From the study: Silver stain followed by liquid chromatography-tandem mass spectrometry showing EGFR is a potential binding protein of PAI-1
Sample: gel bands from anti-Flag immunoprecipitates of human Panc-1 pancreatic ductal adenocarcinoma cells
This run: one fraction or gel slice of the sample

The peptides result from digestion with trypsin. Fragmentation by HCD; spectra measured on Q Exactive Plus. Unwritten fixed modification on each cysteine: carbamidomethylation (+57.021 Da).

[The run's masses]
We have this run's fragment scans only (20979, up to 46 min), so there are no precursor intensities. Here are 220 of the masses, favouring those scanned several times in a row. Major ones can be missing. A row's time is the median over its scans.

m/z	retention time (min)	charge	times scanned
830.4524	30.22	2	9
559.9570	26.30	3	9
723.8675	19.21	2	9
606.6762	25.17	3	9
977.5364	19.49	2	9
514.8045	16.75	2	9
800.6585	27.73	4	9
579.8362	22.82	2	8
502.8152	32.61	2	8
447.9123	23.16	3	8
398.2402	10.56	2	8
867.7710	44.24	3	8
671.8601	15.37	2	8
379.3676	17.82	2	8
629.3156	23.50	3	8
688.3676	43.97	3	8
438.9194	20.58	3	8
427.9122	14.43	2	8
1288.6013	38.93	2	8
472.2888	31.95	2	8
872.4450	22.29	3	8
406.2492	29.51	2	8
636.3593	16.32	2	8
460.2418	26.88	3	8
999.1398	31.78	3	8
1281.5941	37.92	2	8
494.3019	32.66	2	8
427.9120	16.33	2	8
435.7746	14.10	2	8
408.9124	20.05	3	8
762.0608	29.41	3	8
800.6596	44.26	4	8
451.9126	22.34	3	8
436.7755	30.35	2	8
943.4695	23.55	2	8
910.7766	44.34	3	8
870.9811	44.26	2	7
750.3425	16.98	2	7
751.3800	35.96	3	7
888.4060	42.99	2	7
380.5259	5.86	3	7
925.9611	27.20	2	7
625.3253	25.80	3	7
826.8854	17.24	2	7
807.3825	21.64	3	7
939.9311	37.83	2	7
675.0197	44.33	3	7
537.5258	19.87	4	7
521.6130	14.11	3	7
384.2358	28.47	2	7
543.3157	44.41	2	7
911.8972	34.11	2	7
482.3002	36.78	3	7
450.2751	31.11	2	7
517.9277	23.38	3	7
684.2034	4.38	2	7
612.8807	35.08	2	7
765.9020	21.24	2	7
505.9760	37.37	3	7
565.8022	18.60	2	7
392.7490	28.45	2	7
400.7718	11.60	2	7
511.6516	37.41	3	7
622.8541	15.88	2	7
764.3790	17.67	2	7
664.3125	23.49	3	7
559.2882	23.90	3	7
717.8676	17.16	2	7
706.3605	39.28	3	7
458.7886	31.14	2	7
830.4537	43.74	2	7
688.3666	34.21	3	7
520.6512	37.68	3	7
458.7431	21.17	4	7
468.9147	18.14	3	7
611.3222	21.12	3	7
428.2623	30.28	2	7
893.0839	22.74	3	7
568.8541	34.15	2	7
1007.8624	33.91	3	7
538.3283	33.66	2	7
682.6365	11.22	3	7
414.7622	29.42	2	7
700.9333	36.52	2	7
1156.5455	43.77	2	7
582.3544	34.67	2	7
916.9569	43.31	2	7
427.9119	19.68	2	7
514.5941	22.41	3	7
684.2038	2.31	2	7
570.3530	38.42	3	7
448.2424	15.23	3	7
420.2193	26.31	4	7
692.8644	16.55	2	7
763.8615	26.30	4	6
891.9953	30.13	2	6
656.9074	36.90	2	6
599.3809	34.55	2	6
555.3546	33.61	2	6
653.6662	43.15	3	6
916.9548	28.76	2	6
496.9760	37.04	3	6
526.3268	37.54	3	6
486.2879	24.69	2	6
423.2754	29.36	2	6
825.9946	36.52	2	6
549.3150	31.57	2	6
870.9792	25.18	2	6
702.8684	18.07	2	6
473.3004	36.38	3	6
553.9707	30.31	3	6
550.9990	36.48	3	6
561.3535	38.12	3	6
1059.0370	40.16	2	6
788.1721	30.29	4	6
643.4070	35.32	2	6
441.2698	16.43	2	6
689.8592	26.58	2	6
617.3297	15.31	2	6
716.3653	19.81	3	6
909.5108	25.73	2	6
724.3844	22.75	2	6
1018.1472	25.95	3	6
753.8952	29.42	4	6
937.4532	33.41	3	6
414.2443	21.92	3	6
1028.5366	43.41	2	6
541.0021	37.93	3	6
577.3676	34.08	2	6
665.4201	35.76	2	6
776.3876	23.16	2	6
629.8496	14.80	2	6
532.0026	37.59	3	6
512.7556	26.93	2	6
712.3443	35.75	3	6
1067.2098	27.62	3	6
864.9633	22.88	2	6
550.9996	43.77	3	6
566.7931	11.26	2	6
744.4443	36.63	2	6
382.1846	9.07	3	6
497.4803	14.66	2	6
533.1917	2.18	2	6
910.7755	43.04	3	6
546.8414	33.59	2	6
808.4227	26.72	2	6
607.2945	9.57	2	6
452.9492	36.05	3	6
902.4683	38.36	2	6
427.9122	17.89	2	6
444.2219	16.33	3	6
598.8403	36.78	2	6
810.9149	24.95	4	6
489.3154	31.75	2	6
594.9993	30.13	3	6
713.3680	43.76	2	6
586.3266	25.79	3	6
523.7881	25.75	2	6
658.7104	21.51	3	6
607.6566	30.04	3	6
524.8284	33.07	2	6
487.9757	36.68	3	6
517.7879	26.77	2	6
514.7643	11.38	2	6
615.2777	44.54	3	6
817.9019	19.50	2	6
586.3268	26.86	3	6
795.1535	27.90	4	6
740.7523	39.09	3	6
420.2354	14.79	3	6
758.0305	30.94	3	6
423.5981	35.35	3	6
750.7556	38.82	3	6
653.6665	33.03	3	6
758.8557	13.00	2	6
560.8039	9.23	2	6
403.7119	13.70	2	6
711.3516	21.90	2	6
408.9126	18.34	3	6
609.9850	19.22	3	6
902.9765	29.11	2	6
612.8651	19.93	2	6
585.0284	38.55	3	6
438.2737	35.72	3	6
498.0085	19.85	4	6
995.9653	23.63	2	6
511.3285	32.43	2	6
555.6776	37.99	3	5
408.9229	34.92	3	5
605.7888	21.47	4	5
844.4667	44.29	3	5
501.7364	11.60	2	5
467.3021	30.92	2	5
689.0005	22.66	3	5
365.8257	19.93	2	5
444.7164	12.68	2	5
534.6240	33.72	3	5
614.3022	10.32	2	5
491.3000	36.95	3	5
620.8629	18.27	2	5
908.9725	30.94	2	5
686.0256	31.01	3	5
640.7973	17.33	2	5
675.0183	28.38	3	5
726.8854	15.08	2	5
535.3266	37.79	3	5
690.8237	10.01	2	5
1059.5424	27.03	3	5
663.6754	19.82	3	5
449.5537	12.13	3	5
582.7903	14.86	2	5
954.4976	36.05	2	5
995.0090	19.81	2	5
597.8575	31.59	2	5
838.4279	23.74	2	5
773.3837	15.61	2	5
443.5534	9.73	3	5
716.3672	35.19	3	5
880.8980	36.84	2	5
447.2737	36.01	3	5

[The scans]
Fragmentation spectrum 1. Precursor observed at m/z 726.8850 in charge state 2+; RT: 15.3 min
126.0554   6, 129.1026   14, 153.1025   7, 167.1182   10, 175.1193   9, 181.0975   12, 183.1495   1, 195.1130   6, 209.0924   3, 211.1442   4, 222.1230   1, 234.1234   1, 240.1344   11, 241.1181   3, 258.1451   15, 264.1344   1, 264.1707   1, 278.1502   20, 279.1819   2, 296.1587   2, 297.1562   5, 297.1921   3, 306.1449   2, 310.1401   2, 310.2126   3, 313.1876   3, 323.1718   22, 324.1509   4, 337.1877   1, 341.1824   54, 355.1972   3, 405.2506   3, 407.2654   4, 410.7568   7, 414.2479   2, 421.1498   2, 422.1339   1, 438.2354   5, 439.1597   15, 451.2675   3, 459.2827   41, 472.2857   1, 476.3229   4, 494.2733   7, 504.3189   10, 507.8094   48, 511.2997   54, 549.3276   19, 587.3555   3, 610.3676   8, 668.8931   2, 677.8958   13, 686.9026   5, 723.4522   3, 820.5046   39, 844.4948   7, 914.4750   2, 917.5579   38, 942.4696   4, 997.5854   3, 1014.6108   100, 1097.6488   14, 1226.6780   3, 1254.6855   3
Fragment assignments: 175.1193 (y1), 414.2479 (y4), 511.2997 (y5), 610.3676 (y6), 723.4522 (y7), 820.5046 (y8), 410.7568 (y8^2+), 917.5579 (y9), 459.2827 (y9^2+), 1014.6108 (y10), 507.8094 (y10^2+), 258.1451 (b2), 439.1597 (b3), 942.4696 (b8), 494.2733 (y5-NH3), 997.5854 (y10-NH3), 1097.6488 (y11-H3PO4), 549.3276 (y11-H3PO4^2+), 240.1344 (b2-H2O), 241.1181 (b2-NH3), 341.1824 (b3-H3PO4), 421.1498 (b3-H2O), 422.1339 (b3-NH3), 438.2354 (b4-H3PO4), 844.4948 (b8-H3PO4), 914.4750 (a8), 677.8958 (p-H3PO4^2+), 167.1182 (int PP-CO), 183.1495 (int PL-CO), 195.1130 (int PP), 211.1442 (int PL), 310.2126 (int PLV), 337.1877 (int PPAA), 405.2506 (int PPPL), 407.2654 (int PPLV), 504.3189 (int PPPLV)
Possible peptides: {"KET(ph)PPPLVPPAAR": "confident, 99%"}
Protein: Methylosome protein WDR77 (WDR77, Q9BQA1)

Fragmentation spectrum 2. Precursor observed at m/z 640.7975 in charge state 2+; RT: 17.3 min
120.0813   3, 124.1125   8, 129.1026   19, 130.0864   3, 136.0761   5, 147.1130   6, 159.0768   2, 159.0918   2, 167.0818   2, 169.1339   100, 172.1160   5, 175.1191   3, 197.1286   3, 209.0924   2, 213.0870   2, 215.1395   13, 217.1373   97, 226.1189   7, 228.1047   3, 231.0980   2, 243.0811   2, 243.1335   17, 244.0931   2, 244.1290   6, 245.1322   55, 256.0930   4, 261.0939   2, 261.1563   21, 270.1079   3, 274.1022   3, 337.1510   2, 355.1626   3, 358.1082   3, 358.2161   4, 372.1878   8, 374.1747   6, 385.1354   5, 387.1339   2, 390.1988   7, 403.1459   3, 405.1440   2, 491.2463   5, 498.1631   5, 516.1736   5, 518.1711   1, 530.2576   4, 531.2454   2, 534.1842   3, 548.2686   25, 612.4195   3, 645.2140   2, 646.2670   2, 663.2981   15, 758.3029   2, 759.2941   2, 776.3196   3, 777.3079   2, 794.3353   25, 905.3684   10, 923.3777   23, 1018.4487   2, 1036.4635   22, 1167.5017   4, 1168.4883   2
Fragment assignments: 147.1130 (y1), 261.1563 (y2), 390.1988 (y3), 491.2463 (y4), 548.2686 (y5), 663.2981 (y6), 794.3353 (y7), 923.3777 (y8), 1036.4635 (y9), 1167.5017 (y10), 245.1322 (b2), 358.2161 (b3), 129.1026 (y1-H2O), 130.0864 (y1-NH3), 244.1290 (y2-NH3), 372.1878 (y3-H2O), 530.2576 (y5-H2O), 531.2454 (y5-NH3), 646.2670 (y6-NH3), 776.3196 (y7-H2O), 777.3079 (y7-NH3), 905.3684 (y8-H2O), 1018.4487 (y9-H2O), 217.1373 (a2), 159.0768 (int GT), 213.0870 (int TE-H2O), 215.1395 (int IE-CO), 231.0980 (int TE), 243.1335 (int IE), 244.0931 (int EN), 256.0930 (int DGT-H2O), 274.1022 (int DGT), 374.1747 (int MIE), 403.1459 (int DGTE), 405.1440 (int MDGT)
Possible peptides: {"LMIEMDGTENK": "confident, 99%"}
Protein: Alpha-enolase (ENO1, P06733)

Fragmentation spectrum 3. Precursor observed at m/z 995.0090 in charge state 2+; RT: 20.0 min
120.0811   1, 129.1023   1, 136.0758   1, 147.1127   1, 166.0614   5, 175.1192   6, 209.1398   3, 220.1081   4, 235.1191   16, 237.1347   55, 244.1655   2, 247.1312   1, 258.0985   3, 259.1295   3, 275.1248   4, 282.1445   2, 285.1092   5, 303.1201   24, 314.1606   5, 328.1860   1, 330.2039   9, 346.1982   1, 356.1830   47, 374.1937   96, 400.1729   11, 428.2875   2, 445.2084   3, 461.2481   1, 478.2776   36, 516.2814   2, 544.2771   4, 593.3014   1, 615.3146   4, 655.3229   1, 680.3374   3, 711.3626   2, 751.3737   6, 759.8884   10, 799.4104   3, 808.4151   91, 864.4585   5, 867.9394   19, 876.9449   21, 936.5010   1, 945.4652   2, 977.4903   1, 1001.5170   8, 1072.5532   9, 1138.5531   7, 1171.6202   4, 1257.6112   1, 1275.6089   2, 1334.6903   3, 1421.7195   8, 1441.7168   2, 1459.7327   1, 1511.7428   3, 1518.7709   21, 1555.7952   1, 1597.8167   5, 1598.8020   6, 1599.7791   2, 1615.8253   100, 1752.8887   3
Fragment assignments: 175.1192 (y1), 478.2776 (y4), 593.3014 (y5), 680.3374 (y6), 751.3737 (y7), 864.4585 (y8), 1001.5170 (y9), 1072.5532 (y10), 1171.6202 (y11), 1334.6903 (y12), 1421.7195 (y13), 711.3626 (y13^2+), 1518.7709 (y14), 759.8884 (y14^2+), 1615.8253 (y15), 808.4151 (y15^2+), 1752.8887 (y16), 876.9449 (y16^2+), 237.1347 (b2), 374.1937 (b3), 1511.7428 (b14), 461.2481 (y4-NH3), 1597.8167 (y15-H2O), 1598.8020 (y15-NH3), 799.4104 (y15-H2O^2+), 867.9394 (y16-H2O^2+), 356.1830 (b3-H2O), 209.1398 (a2), 346.1982 (a3), 235.1191 (int HP), 247.1312 (int HH-CO), 275.1248 (int HH), 282.1445 (int PPS), 445.2084 (int PPSY), 544.2771 (int PPSYV), 615.3146 (int PPSYVA), 655.3229 (int PSYVAH), 120.0811 (immonium F), 136.0758 (immonium Y)
Possible peptides: {"VHHPPSYVAHLASDFGVR": "confident, 99%"}
Protein: Plasminogen activator inhibitor 1 (SERPINE1, P05121)

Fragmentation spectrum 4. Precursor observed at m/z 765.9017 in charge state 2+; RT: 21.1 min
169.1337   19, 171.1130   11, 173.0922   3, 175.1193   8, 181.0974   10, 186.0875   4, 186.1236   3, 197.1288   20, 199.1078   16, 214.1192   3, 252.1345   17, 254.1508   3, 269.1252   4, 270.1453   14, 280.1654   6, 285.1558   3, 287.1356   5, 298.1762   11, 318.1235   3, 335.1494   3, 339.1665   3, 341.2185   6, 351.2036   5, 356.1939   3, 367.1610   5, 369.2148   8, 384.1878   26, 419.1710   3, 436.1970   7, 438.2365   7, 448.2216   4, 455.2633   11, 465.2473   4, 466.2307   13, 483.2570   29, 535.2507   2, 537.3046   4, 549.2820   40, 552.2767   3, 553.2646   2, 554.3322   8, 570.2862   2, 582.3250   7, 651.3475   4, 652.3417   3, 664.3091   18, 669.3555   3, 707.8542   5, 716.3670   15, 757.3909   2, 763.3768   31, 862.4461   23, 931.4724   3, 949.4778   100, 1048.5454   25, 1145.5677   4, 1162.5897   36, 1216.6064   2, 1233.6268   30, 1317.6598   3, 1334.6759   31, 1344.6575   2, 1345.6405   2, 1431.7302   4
Fragment assignments: 175.1193 (y1), 335.1494 (y2), 436.1970 (y3), 549.2820 (y4), 664.3091 (y5), 763.3768 (y6), 862.4461 (y7), 949.4778 (y8), 1048.5454 (y9), 1162.5897 (y10), 1233.6268 (y11), 1334.6759 (y12), 1431.7302 (y13), 716.3670 (y13^2+), 197.1288 (b2), 298.1762 (b3), 369.2148 (b4), 483.2570 (b5), 582.3250 (b6), 669.3555 (b7), 318.1235 (y2-NH3), 419.1710 (y3-NH3), 931.4724 (y8-H2O), 1145.5677 (y10-NH3), 1216.6064 (y11-NH3), 1317.6598 (y12-NH3), 707.8542 (y13-NH3^2+), 280.1654 (b3-H2O), 351.2036 (b4-H2O), 465.2473 (b5-H2O), 466.2307 (b5-NH3), 651.3475 (b7-H2O), 169.1337 (a2), 341.2185 (a4), 455.2633 (a5), 554.3322 (a6), 757.3909 (p-NH3^2+), 171.1130 (int PT-CO), 173.0922 (int TA), 181.0974 (int PT-H2O), 186.0875 (int AN), 186.1236 (int NV-CO), 199.1078 (int PT), 214.1192 (int NV), 252.1345 (int PTA-H2O), 269.1252 (int TAN-H2O), 270.1453 (int PTA), 285.1558 (int ANV), 287.1356 (int TAN), 384.1878 (int PTAN), 570.2862 (int PTANVS)
Possible peptides: {"VPTANVSVVDLTCR": "confident, 99%"}
Protein: Glyceraldehyde-3-phosphate dehydrogenase (GAPDH, P04406)

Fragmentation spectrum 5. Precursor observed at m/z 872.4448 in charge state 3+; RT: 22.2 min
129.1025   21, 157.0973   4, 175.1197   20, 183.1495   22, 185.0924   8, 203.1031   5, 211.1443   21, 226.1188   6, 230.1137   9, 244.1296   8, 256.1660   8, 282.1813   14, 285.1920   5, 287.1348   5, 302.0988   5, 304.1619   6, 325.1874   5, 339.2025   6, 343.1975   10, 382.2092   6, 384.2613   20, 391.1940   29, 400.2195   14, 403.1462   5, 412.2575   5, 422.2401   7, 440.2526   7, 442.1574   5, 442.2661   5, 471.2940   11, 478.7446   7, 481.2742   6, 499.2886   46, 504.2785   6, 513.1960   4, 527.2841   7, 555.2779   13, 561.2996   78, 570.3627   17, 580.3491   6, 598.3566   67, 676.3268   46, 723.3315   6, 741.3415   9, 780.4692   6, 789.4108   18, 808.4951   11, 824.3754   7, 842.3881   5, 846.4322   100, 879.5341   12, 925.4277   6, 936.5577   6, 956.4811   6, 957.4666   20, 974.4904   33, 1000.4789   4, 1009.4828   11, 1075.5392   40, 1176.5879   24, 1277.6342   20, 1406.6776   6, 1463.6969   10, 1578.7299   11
Fragment assignments: 175.1197 (y1), 304.1619 (y2), 391.1940 (y3), 504.2785 (y4), 561.2996 (y5), 676.3268 (y6), 789.4108 (y7), 846.4322 (y8), 974.4904 (y9), 1075.5392 (y10), 1176.5879 (y11), 1277.6342 (y12), 1406.6776 (y13), 1463.6969 (y14), 1578.7299 (y15), 1009.4828 (y20^2+), 343.1975 (b3), 400.2195 (b4), 499.2886 (b5), 598.3566 (b6), 808.4951 (b8), 879.5341 (b9), 936.5577 (b10), 287.1348 (y2-NH3), 244.1296 (y4-NH3^2+), 956.4811 (y9-H2O), 957.4666 (y9-NH3), 478.7446 (y9-H2O^2+), 1000.4789 (y20-H2O^2+), 325.1874 (b3-H2O), 382.2092 (b4-H2O), 481.2742 (b5-H2O), 580.3491 (b6-H2O), 339.2025 (b7-H2O^2+), 471.2940 (a5), 570.3627 (a6), 129.1025 (int GV-CO), 157.0973 (int GV), 183.1495 (int PL-CO), 185.0924 (int TT-H2O), 203.1031 (int TT), 211.1443 (int PL), 230.1137 (int TQ), 256.1660 (int GVV), 282.1813 (int PLA), 285.1920 (int KGV), 302.0988 (int DGE), 384.2613 (int KGVV), 403.1462 (int TDGE), 440.2526 (int PLAGT), 555.2779 (int PLAGTD)
Possible peptides: {"VDKGVVPLAGTDGETTTQGLDGLSER": "confident, 99%"}
Protein: Fructose-bisphosphate aldolase C (ALDOC, P09972)

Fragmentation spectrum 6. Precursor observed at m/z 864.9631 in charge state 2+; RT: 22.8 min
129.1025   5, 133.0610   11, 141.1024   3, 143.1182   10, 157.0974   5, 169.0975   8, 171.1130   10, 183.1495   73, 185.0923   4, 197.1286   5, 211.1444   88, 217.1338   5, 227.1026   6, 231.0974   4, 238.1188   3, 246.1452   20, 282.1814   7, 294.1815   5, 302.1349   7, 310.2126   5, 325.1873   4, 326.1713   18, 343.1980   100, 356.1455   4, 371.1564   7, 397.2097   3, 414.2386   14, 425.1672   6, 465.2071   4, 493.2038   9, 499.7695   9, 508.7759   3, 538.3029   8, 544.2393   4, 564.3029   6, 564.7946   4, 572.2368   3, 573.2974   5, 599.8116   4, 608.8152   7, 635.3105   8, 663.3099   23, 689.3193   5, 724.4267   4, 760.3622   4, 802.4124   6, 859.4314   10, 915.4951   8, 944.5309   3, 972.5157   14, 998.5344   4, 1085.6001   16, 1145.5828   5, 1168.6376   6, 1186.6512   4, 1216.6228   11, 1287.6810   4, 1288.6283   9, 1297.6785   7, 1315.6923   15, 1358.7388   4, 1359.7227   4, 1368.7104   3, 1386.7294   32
Fragment assignments: 133.0610 (y1), 246.1452 (y2), 343.1980 (y3), 414.2386 (y4), 171.1130 (b2), 397.2097 (b4), 663.3099 (b6), 760.3622 (b7), 859.4314 (b8), 972.5157 (b9), 1085.6001 (b10), 1186.6512 (b11), 1315.6923 (b12), 1386.7294 (b13), 325.1873 (y3-H2O), 326.1713 (y3-NH3), 1168.6376 (b11-H2O), 1297.6785 (b12-H2O), 1368.7104 (b13-H2O), 143.1182 (a2), 1358.7388 (a13), 141.1024 (int AP-CO), 169.0975 (int AP), 183.1495 (int PL-CO), 197.1286 (int PV), 211.1444 (int PL), 227.1026 (int PE), 231.0974 (int TE), 282.1814 (int APL), 302.1349 (int TEA), 310.2126 (int PVL), 356.1455 (int PEE), 493.2038 (int PEEH)
Possible peptides: {"VAPEEHPVLLTEAPLN": "confident, 99%"}
Protein: Actin, cytoplasmic 2 (ACTG1, P63261) (or a close relative)

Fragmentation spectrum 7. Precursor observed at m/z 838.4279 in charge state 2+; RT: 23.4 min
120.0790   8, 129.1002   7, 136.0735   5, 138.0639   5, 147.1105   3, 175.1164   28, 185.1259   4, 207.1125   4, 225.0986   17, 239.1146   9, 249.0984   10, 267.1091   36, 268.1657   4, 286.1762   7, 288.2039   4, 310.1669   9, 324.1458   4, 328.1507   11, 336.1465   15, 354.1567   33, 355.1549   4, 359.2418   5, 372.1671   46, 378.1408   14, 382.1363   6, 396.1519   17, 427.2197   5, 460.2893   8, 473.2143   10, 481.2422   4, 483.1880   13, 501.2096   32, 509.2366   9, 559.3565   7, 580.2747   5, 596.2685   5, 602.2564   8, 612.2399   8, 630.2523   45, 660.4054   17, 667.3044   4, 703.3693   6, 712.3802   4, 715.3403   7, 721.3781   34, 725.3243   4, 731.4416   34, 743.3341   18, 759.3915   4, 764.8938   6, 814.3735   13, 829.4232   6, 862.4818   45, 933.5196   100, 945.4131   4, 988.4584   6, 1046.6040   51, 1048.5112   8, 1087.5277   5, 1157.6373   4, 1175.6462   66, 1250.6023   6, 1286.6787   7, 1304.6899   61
Fragment assignments: 175.1164 (y1), 288.2039 (y2), 359.2418 (y3), 460.2893 (y4), 559.3565 (y5), 660.4054 (y6), 731.4416 (y7), 862.4818 (y8), 933.5196 (y9), 1046.6040 (y10), 1175.6462 (y11), 1304.6899 (y12), 721.3781 (y13^2+), 764.8938 (y14^2+), 372.1671 (b3), 501.2096 (b4), 630.2523 (b5), 743.3341 (b6), 814.3735 (b7), 945.4131 (b8), 473.2143 (b8^2+), 1157.6373 (y11-H2O), 1286.6787 (y12-H2O), 354.1567 (b3-H2O), 612.2399 (b5-H2O), 725.3243 (b6-H2O), 207.1125 (a2), 602.2564 (a5), 715.3403 (a6), 829.4232 (p-H2O^2+), 225.0986 (int SH), 239.1146 (int HE-CO), 249.0984 (int HE-H2O), 267.1091 (int HE), 268.1657 (int TAL-H2O), 286.1762 (int TAL), 378.1408 (int HEE-H2O), 396.1519 (int HEE), 509.2366 (int HEEI), 120.0790 (immonium F)
Possible peptides: {"FSHEEIAMATVTALR": "confident, 99%"}
Protein: Fructose-bisphosphate aldolase A (ALDOA, P04075)

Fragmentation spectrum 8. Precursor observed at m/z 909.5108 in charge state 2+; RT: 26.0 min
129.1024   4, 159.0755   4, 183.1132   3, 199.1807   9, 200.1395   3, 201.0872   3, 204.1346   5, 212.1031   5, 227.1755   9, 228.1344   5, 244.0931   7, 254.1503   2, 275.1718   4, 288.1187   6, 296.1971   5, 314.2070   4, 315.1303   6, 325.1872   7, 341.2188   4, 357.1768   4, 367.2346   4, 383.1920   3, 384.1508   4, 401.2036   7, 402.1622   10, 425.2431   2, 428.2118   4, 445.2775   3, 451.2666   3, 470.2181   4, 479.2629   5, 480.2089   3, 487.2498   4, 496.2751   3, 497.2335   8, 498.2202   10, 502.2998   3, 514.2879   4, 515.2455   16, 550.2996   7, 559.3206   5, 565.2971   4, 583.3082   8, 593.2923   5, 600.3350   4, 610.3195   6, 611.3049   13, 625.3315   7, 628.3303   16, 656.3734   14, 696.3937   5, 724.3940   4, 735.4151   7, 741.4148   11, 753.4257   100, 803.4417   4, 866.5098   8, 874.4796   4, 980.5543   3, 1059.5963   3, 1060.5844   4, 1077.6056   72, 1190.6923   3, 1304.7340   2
Fragment assignments: 204.1346 (y2), 275.1718 (y3), 445.2775 (y5), 502.2998 (y6), 559.3206 (y7), 656.3734 (y8), 753.4257 (y9), 866.5098 (y10), 980.5543 (y11), 1077.6056 (y12), 1190.6923 (y13), 1304.7340 (y14), 227.1755 (b2), 314.2070 (b3), 514.2879 (b5), 628.3303 (b6), 741.4148 (b7), 129.1024 (y1-H2O), 425.2431 (y10-NH3^2+), 1060.5844 (y12-NH3), 296.1971 (b3-H2O), 367.2346 (b4-H2O), 496.2751 (b5-H2O), 610.3195 (b6-H2O), 611.3049 (b6-NH3), 724.3940 (b7-NH3), 199.1807 (a2), 600.3350 (a6), 159.0755 (int SA), 200.1395 (int NI-CO), 201.0872 (int AE), 212.1031 (int PN), 228.1344 (int NI), 244.0931 (int EN), 288.1187 (int SAE), 315.1303 (int AEN), 325.1872 (int NIP), 357.1768 (int ENI), 401.2036 (int LSAE), 402.1622 (int SAEN), 428.2118 (int AENI), 479.2629 (int PPGGGL)
Possible peptides: {"ILSAENIPNLPPGGGLAGK": "confident, 99%"}
Protein: Protein phosphatase 1B (PPM1B, O75688)

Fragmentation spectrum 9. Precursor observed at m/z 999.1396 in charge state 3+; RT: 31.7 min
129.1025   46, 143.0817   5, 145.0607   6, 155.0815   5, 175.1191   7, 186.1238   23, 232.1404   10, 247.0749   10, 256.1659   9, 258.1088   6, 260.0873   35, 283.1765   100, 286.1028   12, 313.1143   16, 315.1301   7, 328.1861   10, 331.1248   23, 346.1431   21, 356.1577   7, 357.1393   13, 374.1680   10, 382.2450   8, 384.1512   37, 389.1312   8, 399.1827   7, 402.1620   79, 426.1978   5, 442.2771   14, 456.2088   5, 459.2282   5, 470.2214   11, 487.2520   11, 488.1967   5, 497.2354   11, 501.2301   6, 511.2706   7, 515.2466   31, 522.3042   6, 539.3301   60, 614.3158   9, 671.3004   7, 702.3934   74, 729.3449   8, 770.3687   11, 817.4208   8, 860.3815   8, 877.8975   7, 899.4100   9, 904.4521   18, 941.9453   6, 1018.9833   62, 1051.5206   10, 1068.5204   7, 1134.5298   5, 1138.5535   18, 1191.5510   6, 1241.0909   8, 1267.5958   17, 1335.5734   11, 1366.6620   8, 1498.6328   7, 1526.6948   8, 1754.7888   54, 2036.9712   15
Fragment assignments: 175.1191 (y1), 232.1404 (y2), 442.2771 (y4), 539.3301 (y5), 702.3934 (y6), 817.4208 (y7), 904.4521 (y8), 1051.5206 (y9), 1138.5535 (y10), 1267.5958 (y11), 1366.6620 (y12), 1526.6948 (y13), 1754.7888 (y15), 877.8975 (y15^2+), 941.9453 (y16^2+), 2036.9712 (y18), 1018.9833 (y18^2+), 1068.5204 (y19^2+), 1191.5510 (y21^2+), 1241.0909 (y22^2+), 145.0607 (b2), 260.0873 (b3), 331.1248 (b4), 402.1620 (b5), 515.2466 (b6), 614.3158 (b7), 729.3449 (b8), 860.3815 (b9), 522.3042 (y5-NH3), 313.1143 (b4-H2O), 384.1512 (b5-H2O), 497.2354 (b6-H2O), 374.1680 (a5), 487.2520 (a6), 143.0817 (int AA), 155.0815 (int PG), 186.1238 (int GK), 247.0749 (int DM), 256.1659 (int AAI), 258.1088 (int DAA), 283.1765 (int PGK), 315.1301 (int GDAA), 328.1861 (int IVD), 346.1431 (int VDM), 382.2450 (int VPGK), 389.1312 (int PMC), 459.2282 (int IVDM), 488.1967 (int PMCV), 511.2706 (int PGKPM), 671.3004 (int PGKPMC)
Possible peptides: {"SGDAAIVDMVPGKPMCVESFSDYPPLGR": "confident, 99%"}
Protein: Elongation factor 1-alpha 1 (EEF1A1, P68104) (or a close relative)

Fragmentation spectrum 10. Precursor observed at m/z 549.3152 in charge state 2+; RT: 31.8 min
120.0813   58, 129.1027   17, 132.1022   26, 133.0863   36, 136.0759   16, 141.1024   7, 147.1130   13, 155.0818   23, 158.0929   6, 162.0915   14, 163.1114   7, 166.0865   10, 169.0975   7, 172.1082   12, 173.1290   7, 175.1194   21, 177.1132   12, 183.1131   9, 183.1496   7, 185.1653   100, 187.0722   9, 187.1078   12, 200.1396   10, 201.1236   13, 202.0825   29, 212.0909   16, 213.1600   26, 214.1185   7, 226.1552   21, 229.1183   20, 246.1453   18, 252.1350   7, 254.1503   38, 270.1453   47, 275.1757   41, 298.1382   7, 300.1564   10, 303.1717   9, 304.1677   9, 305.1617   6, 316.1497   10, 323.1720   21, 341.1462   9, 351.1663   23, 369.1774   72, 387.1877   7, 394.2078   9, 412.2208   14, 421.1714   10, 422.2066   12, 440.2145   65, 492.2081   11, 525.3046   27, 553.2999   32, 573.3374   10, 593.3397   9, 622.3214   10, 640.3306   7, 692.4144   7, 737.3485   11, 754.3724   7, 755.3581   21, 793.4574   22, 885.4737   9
Fragment assignments: 132.1022 (y1), 246.1453 (y2), 885.4737 (y9), 213.1600 (b2), 229.1183 (y2-NH3), 316.1497 (y3-NH3), 185.1653 (a2)
Possible peptides: {"VLPGVDALSNI": "fairly confident, 90%"}
Protein: Phosphoglycerate kinase 1 (PGK1, P00558)

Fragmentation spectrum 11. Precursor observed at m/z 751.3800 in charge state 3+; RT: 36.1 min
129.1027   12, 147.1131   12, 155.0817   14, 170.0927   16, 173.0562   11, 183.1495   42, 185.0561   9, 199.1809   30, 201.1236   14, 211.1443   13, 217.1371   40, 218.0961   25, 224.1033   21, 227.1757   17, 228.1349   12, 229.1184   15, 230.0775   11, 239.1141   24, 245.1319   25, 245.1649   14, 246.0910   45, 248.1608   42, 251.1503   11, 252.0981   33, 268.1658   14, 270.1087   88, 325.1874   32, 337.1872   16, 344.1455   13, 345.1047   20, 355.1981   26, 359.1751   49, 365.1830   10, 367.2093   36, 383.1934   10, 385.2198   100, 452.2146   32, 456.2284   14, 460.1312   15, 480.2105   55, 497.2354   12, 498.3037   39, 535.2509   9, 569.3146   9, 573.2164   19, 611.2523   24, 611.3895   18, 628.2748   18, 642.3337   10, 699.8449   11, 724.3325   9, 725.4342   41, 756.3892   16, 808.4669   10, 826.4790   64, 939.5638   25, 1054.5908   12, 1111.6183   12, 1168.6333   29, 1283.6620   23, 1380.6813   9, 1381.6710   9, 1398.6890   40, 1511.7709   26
Fragment assignments: 147.1131 (y1), 248.1608 (y2), 385.2198 (y3), 498.3037 (y4), 611.3895 (y5), 725.4342 (y6), 826.4790 (y7), 939.5638 (y8), 1054.5908 (y9), 1111.6183 (y10), 1168.6333 (y11), 1283.6620 (y12), 642.3337 (y12^2+), 1398.6890 (y13), 699.8449 (y13^2+), 1511.7709 (y14), 756.3892 (y14^2+), 173.0562 (b2), 270.1087 (b3), 383.1934 (b4), 497.2354 (b5), 628.2748 (b6), 129.1027 (y1-H2O), 367.2093 (y3-H2O), 808.4669 (y7-H2O), 1380.6813 (y13-H2O), 1381.6710 (y13-NH3), 252.0981 (b3-H2O), 365.1830 (b4-H2O), 480.2105 (b5-NH3), 611.2523 (b6-NH3), 724.3325 (b7-NH3), 355.1981 (a4), 155.0817 (int GP), 183.1495 (int PL-CO), 199.1809 (int IL-CO), 201.1236 (int LD-CO), 211.1443 (int PL), 217.1371 (int MI-CO), 218.0961 (int NM-CO), 227.1757 (int IL), 228.1349 (int LN), 229.1184 (int LD), 230.0775 (int DGG), 239.1141 (int HT), 245.1319 (int MI), 246.0910 (int NM), 251.1503 (int IH), 268.1658 (int GPL), 325.1874 (int PLN), 344.1455 (int LDD), 345.1047 (int DDGG), 359.1751 (int LNM), 456.2284 (int PLNM), 569.3146 (int PLNMI)
Possible peptides: {"DGPLNMILDDGGDLTNLIHTK": "confident, 99%"}
Protein: Adenosylhomocysteinase (AHCY, P23526)

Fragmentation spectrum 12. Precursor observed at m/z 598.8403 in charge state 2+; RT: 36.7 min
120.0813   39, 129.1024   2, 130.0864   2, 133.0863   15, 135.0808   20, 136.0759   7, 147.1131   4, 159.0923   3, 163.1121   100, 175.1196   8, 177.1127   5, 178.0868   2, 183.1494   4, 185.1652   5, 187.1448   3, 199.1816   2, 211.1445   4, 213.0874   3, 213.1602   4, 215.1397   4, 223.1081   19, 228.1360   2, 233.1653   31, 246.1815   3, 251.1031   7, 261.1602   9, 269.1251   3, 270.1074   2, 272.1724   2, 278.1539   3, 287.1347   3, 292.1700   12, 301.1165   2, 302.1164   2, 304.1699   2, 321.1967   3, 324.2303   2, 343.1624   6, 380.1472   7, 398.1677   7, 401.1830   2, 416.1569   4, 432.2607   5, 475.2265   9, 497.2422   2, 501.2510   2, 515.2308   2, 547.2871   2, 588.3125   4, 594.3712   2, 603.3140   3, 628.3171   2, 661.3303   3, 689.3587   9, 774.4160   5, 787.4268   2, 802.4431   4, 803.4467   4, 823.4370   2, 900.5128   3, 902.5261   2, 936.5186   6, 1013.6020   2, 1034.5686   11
Fragment assignments: 147.1131 (y1), 261.1602 (y2), 803.4467 (y8), 900.5128 (y9), 823.4370 (b9), 936.5186 (b10), 129.1024 (y1-H2O), 130.0864 (y1-NH3)
Possible peptides: {"QPAPTTIGGLNK": "tentative, 50%"}
Protein: Microtubule-associated protein 4 (MAP4, P27816), if the peptide is right

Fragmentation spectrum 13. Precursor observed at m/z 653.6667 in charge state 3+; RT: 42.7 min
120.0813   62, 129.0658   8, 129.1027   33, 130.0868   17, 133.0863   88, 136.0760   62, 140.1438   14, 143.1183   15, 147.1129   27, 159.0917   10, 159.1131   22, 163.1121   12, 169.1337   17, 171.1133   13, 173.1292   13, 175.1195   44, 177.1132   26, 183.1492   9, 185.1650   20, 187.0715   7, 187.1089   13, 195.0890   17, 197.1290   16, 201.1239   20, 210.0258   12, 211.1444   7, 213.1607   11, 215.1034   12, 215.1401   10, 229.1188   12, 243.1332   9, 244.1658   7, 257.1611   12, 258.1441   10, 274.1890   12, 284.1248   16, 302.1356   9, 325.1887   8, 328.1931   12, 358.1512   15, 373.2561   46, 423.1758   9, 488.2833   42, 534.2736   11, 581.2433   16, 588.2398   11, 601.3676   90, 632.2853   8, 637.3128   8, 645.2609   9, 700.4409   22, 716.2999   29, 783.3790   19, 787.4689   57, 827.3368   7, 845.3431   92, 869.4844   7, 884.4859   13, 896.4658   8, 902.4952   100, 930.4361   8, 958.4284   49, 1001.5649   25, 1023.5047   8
Fragment assignments: 175.1195 (y1), 274.1890 (y2), 373.2561 (y3), 488.2833 (y4), 601.3676 (y5), 700.4409 (y6), 787.4689 (y7), 902.4952 (y8), 1001.5649 (y9), 195.0890 (b2), 358.1512 (b3), 588.2398 (b5), 645.2609 (b6), 716.2999 (b7), 845.3431 (b8), 423.1758 (b8^2+), 958.4284 (b9), 257.1611 (y2-NH3), 884.4859 (y8-H2O), 827.3368 (b8-H2O), 930.4361 (a9), 129.0658 (int GA), 159.1131 (int SV-CO), 185.1650 (int LV-CO), 187.0715 (int EG), 187.1089 (int SV), 201.1239 (int LD-CO), 213.1607 (int LV), 215.1034 (int VD), 215.1401 (int EL-CO), 229.1188 (int LD), 243.1332 (int EL), 284.1248 (int VDS-H2O), 302.1356 (int VDS), 136.0760 (immonium Y)
Possible peptides: {"GHYTEGAELVDSVLDVVR": "confident, 99%"}
Protein: Tubulin beta chain (TUBB, P07437) (or a close relative)

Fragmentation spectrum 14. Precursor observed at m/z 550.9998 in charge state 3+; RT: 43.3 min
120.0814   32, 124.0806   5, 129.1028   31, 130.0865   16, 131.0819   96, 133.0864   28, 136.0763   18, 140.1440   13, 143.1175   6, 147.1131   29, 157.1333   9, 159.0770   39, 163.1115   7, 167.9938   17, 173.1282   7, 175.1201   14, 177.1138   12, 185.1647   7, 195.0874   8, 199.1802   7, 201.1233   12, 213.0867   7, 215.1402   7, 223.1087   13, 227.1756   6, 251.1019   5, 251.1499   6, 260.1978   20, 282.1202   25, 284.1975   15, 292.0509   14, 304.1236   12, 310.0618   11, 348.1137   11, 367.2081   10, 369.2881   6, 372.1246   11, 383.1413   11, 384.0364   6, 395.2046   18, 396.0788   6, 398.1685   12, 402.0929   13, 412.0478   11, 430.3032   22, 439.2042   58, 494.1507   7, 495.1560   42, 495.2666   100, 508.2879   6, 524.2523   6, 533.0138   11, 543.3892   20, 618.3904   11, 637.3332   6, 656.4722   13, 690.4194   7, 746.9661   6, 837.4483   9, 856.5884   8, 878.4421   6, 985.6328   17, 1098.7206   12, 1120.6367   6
Fragment assignments: 147.1131 (y1), 260.1978 (y2), 430.3032 (y4), 543.3892 (y5), 656.4722 (y6), 856.5884 (y8), 985.6328 (y9), 1098.7206 (y10), 618.3904 (y11^2+), 690.4194 (y13^2+), 746.9661 (y14^2+), 159.0770 (b2), 129.1028 (y1-H2O), 130.0865 (y1-NH3), 878.4421 (b9-H2O), 131.0819 (a2), 282.1202 (int SGH), 284.1975 (int ILG), 395.2046 (int LSGH)
Possible peptides: {"SALSGHLETVILGLLK": "confident, 99%"}
Protein: Annexin A2 (ANXA2, P07355) (or a close relative)

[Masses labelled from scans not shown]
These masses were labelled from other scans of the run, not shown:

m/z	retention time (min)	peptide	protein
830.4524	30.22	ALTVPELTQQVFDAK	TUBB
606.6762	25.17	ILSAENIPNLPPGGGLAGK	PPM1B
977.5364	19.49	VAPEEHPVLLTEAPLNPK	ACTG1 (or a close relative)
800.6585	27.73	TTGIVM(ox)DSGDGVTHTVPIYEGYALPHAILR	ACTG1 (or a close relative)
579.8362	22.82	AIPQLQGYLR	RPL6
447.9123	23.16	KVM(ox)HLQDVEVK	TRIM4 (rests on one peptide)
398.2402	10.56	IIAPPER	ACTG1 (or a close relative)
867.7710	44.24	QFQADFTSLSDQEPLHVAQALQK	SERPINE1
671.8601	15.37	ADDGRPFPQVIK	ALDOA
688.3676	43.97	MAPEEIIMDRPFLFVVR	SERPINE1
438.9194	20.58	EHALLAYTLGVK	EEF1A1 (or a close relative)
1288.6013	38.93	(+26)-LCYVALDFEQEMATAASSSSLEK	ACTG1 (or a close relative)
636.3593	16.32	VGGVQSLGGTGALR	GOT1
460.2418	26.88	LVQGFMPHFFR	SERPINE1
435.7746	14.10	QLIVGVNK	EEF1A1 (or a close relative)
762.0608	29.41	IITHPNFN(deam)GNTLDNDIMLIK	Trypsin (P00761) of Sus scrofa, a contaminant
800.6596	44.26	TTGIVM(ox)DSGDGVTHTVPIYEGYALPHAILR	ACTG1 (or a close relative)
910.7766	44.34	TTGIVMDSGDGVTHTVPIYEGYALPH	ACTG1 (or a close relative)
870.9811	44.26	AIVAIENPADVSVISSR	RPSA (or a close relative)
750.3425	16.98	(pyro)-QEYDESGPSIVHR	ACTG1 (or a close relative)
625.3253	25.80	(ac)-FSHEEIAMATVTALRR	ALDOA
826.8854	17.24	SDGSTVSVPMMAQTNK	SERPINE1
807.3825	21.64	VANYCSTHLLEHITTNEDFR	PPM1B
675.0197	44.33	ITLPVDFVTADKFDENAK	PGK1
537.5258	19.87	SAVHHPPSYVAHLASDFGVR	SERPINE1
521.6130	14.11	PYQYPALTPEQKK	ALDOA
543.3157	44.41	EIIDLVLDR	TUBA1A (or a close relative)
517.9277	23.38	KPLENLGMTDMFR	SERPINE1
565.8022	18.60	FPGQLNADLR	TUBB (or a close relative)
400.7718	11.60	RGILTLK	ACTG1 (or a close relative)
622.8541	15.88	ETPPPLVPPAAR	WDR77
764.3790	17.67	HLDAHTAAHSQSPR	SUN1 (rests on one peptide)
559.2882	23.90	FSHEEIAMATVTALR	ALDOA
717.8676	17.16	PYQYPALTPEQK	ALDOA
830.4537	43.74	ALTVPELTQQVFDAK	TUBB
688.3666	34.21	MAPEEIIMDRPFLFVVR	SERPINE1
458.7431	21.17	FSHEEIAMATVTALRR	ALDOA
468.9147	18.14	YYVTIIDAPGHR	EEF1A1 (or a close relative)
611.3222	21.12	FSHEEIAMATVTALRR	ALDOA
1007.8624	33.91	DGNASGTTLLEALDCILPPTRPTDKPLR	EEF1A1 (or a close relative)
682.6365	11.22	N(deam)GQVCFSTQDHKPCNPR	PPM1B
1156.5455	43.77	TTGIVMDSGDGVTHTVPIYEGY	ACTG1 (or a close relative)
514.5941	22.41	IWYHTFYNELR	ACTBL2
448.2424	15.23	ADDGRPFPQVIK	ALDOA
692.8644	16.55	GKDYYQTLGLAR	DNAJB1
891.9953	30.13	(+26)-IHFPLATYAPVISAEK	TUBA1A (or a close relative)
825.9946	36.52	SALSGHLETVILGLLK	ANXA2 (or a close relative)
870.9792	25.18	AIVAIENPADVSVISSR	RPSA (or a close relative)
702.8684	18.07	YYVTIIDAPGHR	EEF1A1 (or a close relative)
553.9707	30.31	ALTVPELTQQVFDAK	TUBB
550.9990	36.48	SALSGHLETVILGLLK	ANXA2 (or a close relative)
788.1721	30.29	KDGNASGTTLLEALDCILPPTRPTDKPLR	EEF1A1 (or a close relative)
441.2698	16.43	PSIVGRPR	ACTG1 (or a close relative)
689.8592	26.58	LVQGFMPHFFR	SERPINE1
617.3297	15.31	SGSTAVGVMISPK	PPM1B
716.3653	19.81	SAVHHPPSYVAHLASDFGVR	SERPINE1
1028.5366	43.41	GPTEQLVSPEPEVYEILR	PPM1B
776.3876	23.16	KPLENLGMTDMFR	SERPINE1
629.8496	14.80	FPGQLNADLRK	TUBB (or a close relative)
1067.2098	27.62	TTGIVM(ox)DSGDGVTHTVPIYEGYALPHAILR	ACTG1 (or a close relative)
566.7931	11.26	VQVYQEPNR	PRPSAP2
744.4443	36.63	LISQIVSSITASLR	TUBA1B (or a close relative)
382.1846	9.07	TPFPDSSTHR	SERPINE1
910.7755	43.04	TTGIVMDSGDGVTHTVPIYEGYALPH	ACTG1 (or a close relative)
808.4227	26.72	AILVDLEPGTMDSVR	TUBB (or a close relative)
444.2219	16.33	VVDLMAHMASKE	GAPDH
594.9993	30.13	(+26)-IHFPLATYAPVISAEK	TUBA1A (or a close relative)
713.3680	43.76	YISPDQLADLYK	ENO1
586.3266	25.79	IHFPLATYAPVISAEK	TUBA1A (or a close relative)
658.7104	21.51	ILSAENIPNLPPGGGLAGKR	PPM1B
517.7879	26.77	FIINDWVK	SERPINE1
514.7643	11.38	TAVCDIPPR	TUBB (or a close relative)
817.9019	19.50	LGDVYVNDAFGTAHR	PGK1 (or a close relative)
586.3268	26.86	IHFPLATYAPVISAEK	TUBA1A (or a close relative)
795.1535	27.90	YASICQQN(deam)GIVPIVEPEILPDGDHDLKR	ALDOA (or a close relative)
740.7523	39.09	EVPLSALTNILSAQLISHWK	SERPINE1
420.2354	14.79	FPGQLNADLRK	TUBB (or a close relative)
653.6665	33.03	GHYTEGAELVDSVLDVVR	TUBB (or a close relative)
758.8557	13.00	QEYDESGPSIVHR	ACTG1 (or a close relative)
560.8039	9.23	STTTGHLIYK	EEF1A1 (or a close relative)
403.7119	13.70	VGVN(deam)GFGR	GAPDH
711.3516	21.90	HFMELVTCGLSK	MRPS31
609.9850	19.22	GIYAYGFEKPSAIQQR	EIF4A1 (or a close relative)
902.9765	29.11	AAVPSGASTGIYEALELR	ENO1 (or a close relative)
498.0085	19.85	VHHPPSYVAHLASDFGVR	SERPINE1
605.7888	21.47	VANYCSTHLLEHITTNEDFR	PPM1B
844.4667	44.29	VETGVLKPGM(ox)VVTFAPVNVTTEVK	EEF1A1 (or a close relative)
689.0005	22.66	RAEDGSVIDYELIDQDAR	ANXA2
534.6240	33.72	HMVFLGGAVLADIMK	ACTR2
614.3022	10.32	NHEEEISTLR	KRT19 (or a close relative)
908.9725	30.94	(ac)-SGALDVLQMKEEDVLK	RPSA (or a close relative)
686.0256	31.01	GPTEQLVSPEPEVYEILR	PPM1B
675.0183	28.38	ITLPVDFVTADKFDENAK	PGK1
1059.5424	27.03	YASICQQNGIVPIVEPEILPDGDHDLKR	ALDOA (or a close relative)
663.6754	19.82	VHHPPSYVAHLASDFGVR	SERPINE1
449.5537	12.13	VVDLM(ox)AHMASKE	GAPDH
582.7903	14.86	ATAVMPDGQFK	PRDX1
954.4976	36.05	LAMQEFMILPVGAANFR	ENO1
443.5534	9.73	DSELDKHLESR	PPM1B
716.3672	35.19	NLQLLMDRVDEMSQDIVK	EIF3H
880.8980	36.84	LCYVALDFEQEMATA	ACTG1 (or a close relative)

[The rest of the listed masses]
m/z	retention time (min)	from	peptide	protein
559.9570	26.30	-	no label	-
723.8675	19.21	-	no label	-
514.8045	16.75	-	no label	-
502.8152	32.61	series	likely an ethoxylated polymer, in a series with steps of C2H4O	-
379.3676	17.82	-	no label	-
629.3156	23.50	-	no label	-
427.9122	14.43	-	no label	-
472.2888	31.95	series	likely an ethoxylated polymer, in a series with steps of C2H4O	-
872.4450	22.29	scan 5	VDKGVVPLAGTDGETTTQGLDGLSER	ALDOC
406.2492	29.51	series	likely an ethoxylated polymer, in a series with steps of C2H4O	-
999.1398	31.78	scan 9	SGDAAIVDMVPGKPMCVESFSDYPPLGR	EEF1A1 (or a close relative)
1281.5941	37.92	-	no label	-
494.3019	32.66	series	likely an ethoxylated polymer, in a series with steps of C2H4O	-
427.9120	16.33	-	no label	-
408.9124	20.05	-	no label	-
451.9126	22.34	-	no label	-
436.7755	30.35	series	likely an ethoxylated polymer, in a series with steps of C2H4O	-
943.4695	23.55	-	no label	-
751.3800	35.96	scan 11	DGPLNMILDDGGDLTNLIHTK	AHCY
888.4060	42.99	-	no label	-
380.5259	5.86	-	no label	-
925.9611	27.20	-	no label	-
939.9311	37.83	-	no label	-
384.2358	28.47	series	likely an ethoxylated polymer, in a series with steps of C2H4O	-
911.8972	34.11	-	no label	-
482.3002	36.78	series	likely an ethoxylated polymer, in a series with steps of C2H4O	-
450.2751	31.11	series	likely an ethoxylated polymer, in a series with steps of C2H4O	-
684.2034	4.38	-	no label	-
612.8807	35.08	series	likely an ethoxylated polymer, in a series with steps of C2H4O	-
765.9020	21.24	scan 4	VPTANVSVVDLTCR	GAPDH
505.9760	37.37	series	likely an ethoxylated polymer, in a series with steps of C2H4O	-
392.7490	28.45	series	likely an ethoxylated polymer, in a series with steps of C2H4O	-
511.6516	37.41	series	likely an ethoxylated polymer, in a series with steps of C2H4O	-
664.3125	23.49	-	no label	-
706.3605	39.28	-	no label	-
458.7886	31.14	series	likely an ethoxylated polymer, in a series with steps of C2H4O	-
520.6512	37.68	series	likely an ethoxylated polymer, in a series with steps of C2H4O	-
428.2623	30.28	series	likely an ethoxylated polymer, in a series with steps of C2H4O	-
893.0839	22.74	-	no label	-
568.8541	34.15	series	likely an ethoxylated polymer, in a series with steps of C2H4O	-
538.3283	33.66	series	likely an ethoxylated polymer, in a series with steps of C2H4O	-
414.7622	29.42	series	likely an ethoxylated polymer, in a series with steps of C2H4O	-
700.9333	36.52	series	likely an ethoxylated polymer, in a series with steps of C2H4O	-
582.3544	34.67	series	likely an ethoxylated polymer, in a series with steps of C2H4O	-
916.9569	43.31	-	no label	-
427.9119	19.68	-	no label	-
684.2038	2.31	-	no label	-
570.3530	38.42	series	likely an ethoxylated polymer, in a series with steps of C2H4O	-
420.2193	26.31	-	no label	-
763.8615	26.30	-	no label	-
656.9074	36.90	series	likely an ethoxylated polymer, in a series with steps of C2H4O	-
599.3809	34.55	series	likely an ethoxylated polymer, in a series with steps of C2H4O	-
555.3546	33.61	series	likely an ethoxylated polymer, in a series with steps of C2H4O	-
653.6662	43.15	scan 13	GHYTEGAELVDSVLDVVR	TUBB (or a close relative)
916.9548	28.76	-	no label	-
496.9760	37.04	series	likely an ethoxylated polymer, in a series with steps of C2H4O	-
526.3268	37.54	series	likely an ethoxylated polymer, in a series with steps of C2H4O	-
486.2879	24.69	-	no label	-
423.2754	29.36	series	likely an ethoxylated polymer, in a series with steps of C2H4O	-
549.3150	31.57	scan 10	VLPGVDALSNI	PGK1
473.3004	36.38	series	likely an ethoxylated polymer, in a series with steps of C2H4O	-
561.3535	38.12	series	likely an ethoxylated polymer, in a series with steps of C2H4O	-
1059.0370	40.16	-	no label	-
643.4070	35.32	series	likely an ethoxylated polymer, in a series with steps of C2H4O	-
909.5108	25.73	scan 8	ILSAENIPNLPPGGGLAGK	PPM1B
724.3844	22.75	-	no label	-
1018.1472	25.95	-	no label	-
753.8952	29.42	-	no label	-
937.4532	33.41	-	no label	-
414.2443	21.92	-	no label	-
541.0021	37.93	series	likely an ethoxylated polymer, in a series with steps of C2H4O	-
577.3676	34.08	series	likely an ethoxylated polymer, in a series with steps of C2H4O	-
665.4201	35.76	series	likely an ethoxylated polymer, in a series with steps of C2H4O	-
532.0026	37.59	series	likely an ethoxylated polymer, in a series with steps of C2H4O	-
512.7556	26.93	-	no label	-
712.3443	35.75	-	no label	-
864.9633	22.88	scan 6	VAPEEHPVLLTEAPLN	ACTG1 (or a close relative)
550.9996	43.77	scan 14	SALSGHLETVILGLLK	ANXA2 (or a close relative)
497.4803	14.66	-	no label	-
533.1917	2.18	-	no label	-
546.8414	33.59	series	likely an ethoxylated polymer, in a series with steps of C2H4O	-
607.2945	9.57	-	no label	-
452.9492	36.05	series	likely an ethoxylated polymer, in a series with steps of C2H4O	-
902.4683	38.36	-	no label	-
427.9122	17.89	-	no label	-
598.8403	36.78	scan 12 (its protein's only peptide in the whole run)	QPAPTTIGGLNK (only a guess)	MAP4, if the peptide is right (rests on one peptide)
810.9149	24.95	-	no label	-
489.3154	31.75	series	likely an ethoxylated polymer, in a series with steps of C2H4O	-
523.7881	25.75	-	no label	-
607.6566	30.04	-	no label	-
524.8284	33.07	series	likely an ethoxylated polymer, in a series with steps of C2H4O	-
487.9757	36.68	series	likely an ethoxylated polymer, in a series with steps of C2H4O	-
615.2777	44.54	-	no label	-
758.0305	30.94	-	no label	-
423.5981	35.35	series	likely an ethoxylated polymer, in a series with steps of C2H4O	-
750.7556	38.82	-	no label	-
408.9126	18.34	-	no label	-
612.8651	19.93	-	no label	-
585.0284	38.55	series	likely an ethoxylated polymer, in a series with steps of C2H4O	-
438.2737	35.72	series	likely an ethoxylated polymer, in a series with steps of C2H4O	-
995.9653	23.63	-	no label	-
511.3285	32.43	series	likely an ethoxylated polymer, in a series with steps of C2H4O	-
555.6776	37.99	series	likely an ethoxylated polymer, in a series with steps of C2H4O	-
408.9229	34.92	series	likely an ethoxylated polymer, in a series with steps of C2H4O	-
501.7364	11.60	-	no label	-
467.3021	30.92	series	likely an ethoxylated polymer, in a series with steps of C2H4O	-
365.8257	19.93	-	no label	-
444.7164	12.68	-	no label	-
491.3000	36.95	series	likely an ethoxylated polymer, in a series with steps of C2H4O	-
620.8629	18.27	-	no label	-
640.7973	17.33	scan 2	LMIEMDGTENK	ENO1
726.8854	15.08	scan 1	KET(ph)PPPLVPPAAR	WDR77
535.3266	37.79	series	likely an ethoxylated polymer, in a series with steps of C2H4O	-
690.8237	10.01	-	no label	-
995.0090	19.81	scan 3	VHHPPSYVAHLASDFGVR	SERPINE1
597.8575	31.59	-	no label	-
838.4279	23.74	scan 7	FSHEEIAMATVTALR	ALDOA
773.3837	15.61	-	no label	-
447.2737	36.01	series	likely an ethoxylated polymer, in a series with steps of C2H4O	-

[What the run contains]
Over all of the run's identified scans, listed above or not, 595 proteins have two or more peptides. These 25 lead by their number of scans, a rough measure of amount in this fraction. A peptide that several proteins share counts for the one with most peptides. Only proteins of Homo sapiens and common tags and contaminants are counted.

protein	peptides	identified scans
Actin, cytoplasmic 2 (ACTG1, P63261)	100	1267
Fructose-bisphosphate aldolase A (ALDOA, P04075)	54	575
Elongation factor 1-alpha 1 (EEF1A1, P68104) (or a close relative)	42	403
Glyceraldehyde-3-phosphate dehydrogenase (GAPDH, P04406)	43	343
Plasminogen activator inhibitor 1 (SERPINE1, P05121)	41	334
Protein phosphatase 1B (PPM1B, O75688)	33	276
Tubulin beta chain (TUBB, P07437)	40	272
Phosphoglycerate kinase 1 (PGK1, P00558)	39	201
Tubulin alpha-1A chain (TUBA1A, Q71U36) (or a close relative)	26	195
Alpha-enolase (ENO1, P06733)	30	153
Annexin A2 (ANXA2, P07355)	32	151
Eukaryotic initiation factor 4A-I (EIF4A1, P60842)	28	112
Keratin, type I cytoskeletal 19 (KRT19, P08727)	30	106
Methylosome protein WDR77 (WDR77, Q9BQA1)	15	102
Small ribosomal subunit protein uS2 (RPSA, P08865)	21	91
Heterogeneous nuclear ribonucleoprotein A3 (HNRNPA3, P51991)	30	88
Albumin (ALB, P02769, Bos taurus), a common contaminant	33	86
Large ribosomal subunit protein eL6 (RPL6, Q02878)	22	82
Peroxiredoxin-1 (PRDX1, Q06830)	20	74
Macrophage-capping protein (CAPG, P40121)	17	74
Keratin, type II cytoskeletal 1 (KRT1, P04264), a common contaminant	33	69
Pyruvate kinase PKM (PKM, P14618)	26	68
Heterogeneous nuclear ribonucleoproteins A2/B1 (HNRNPA2B1, P22626)	21	68
Heterogeneous nuclear ribonucleoprotein D0 (HNRNPD, Q14103)	19	67
Keratin, type I cytoskeletal 18 (KRT18, P05783)	27	66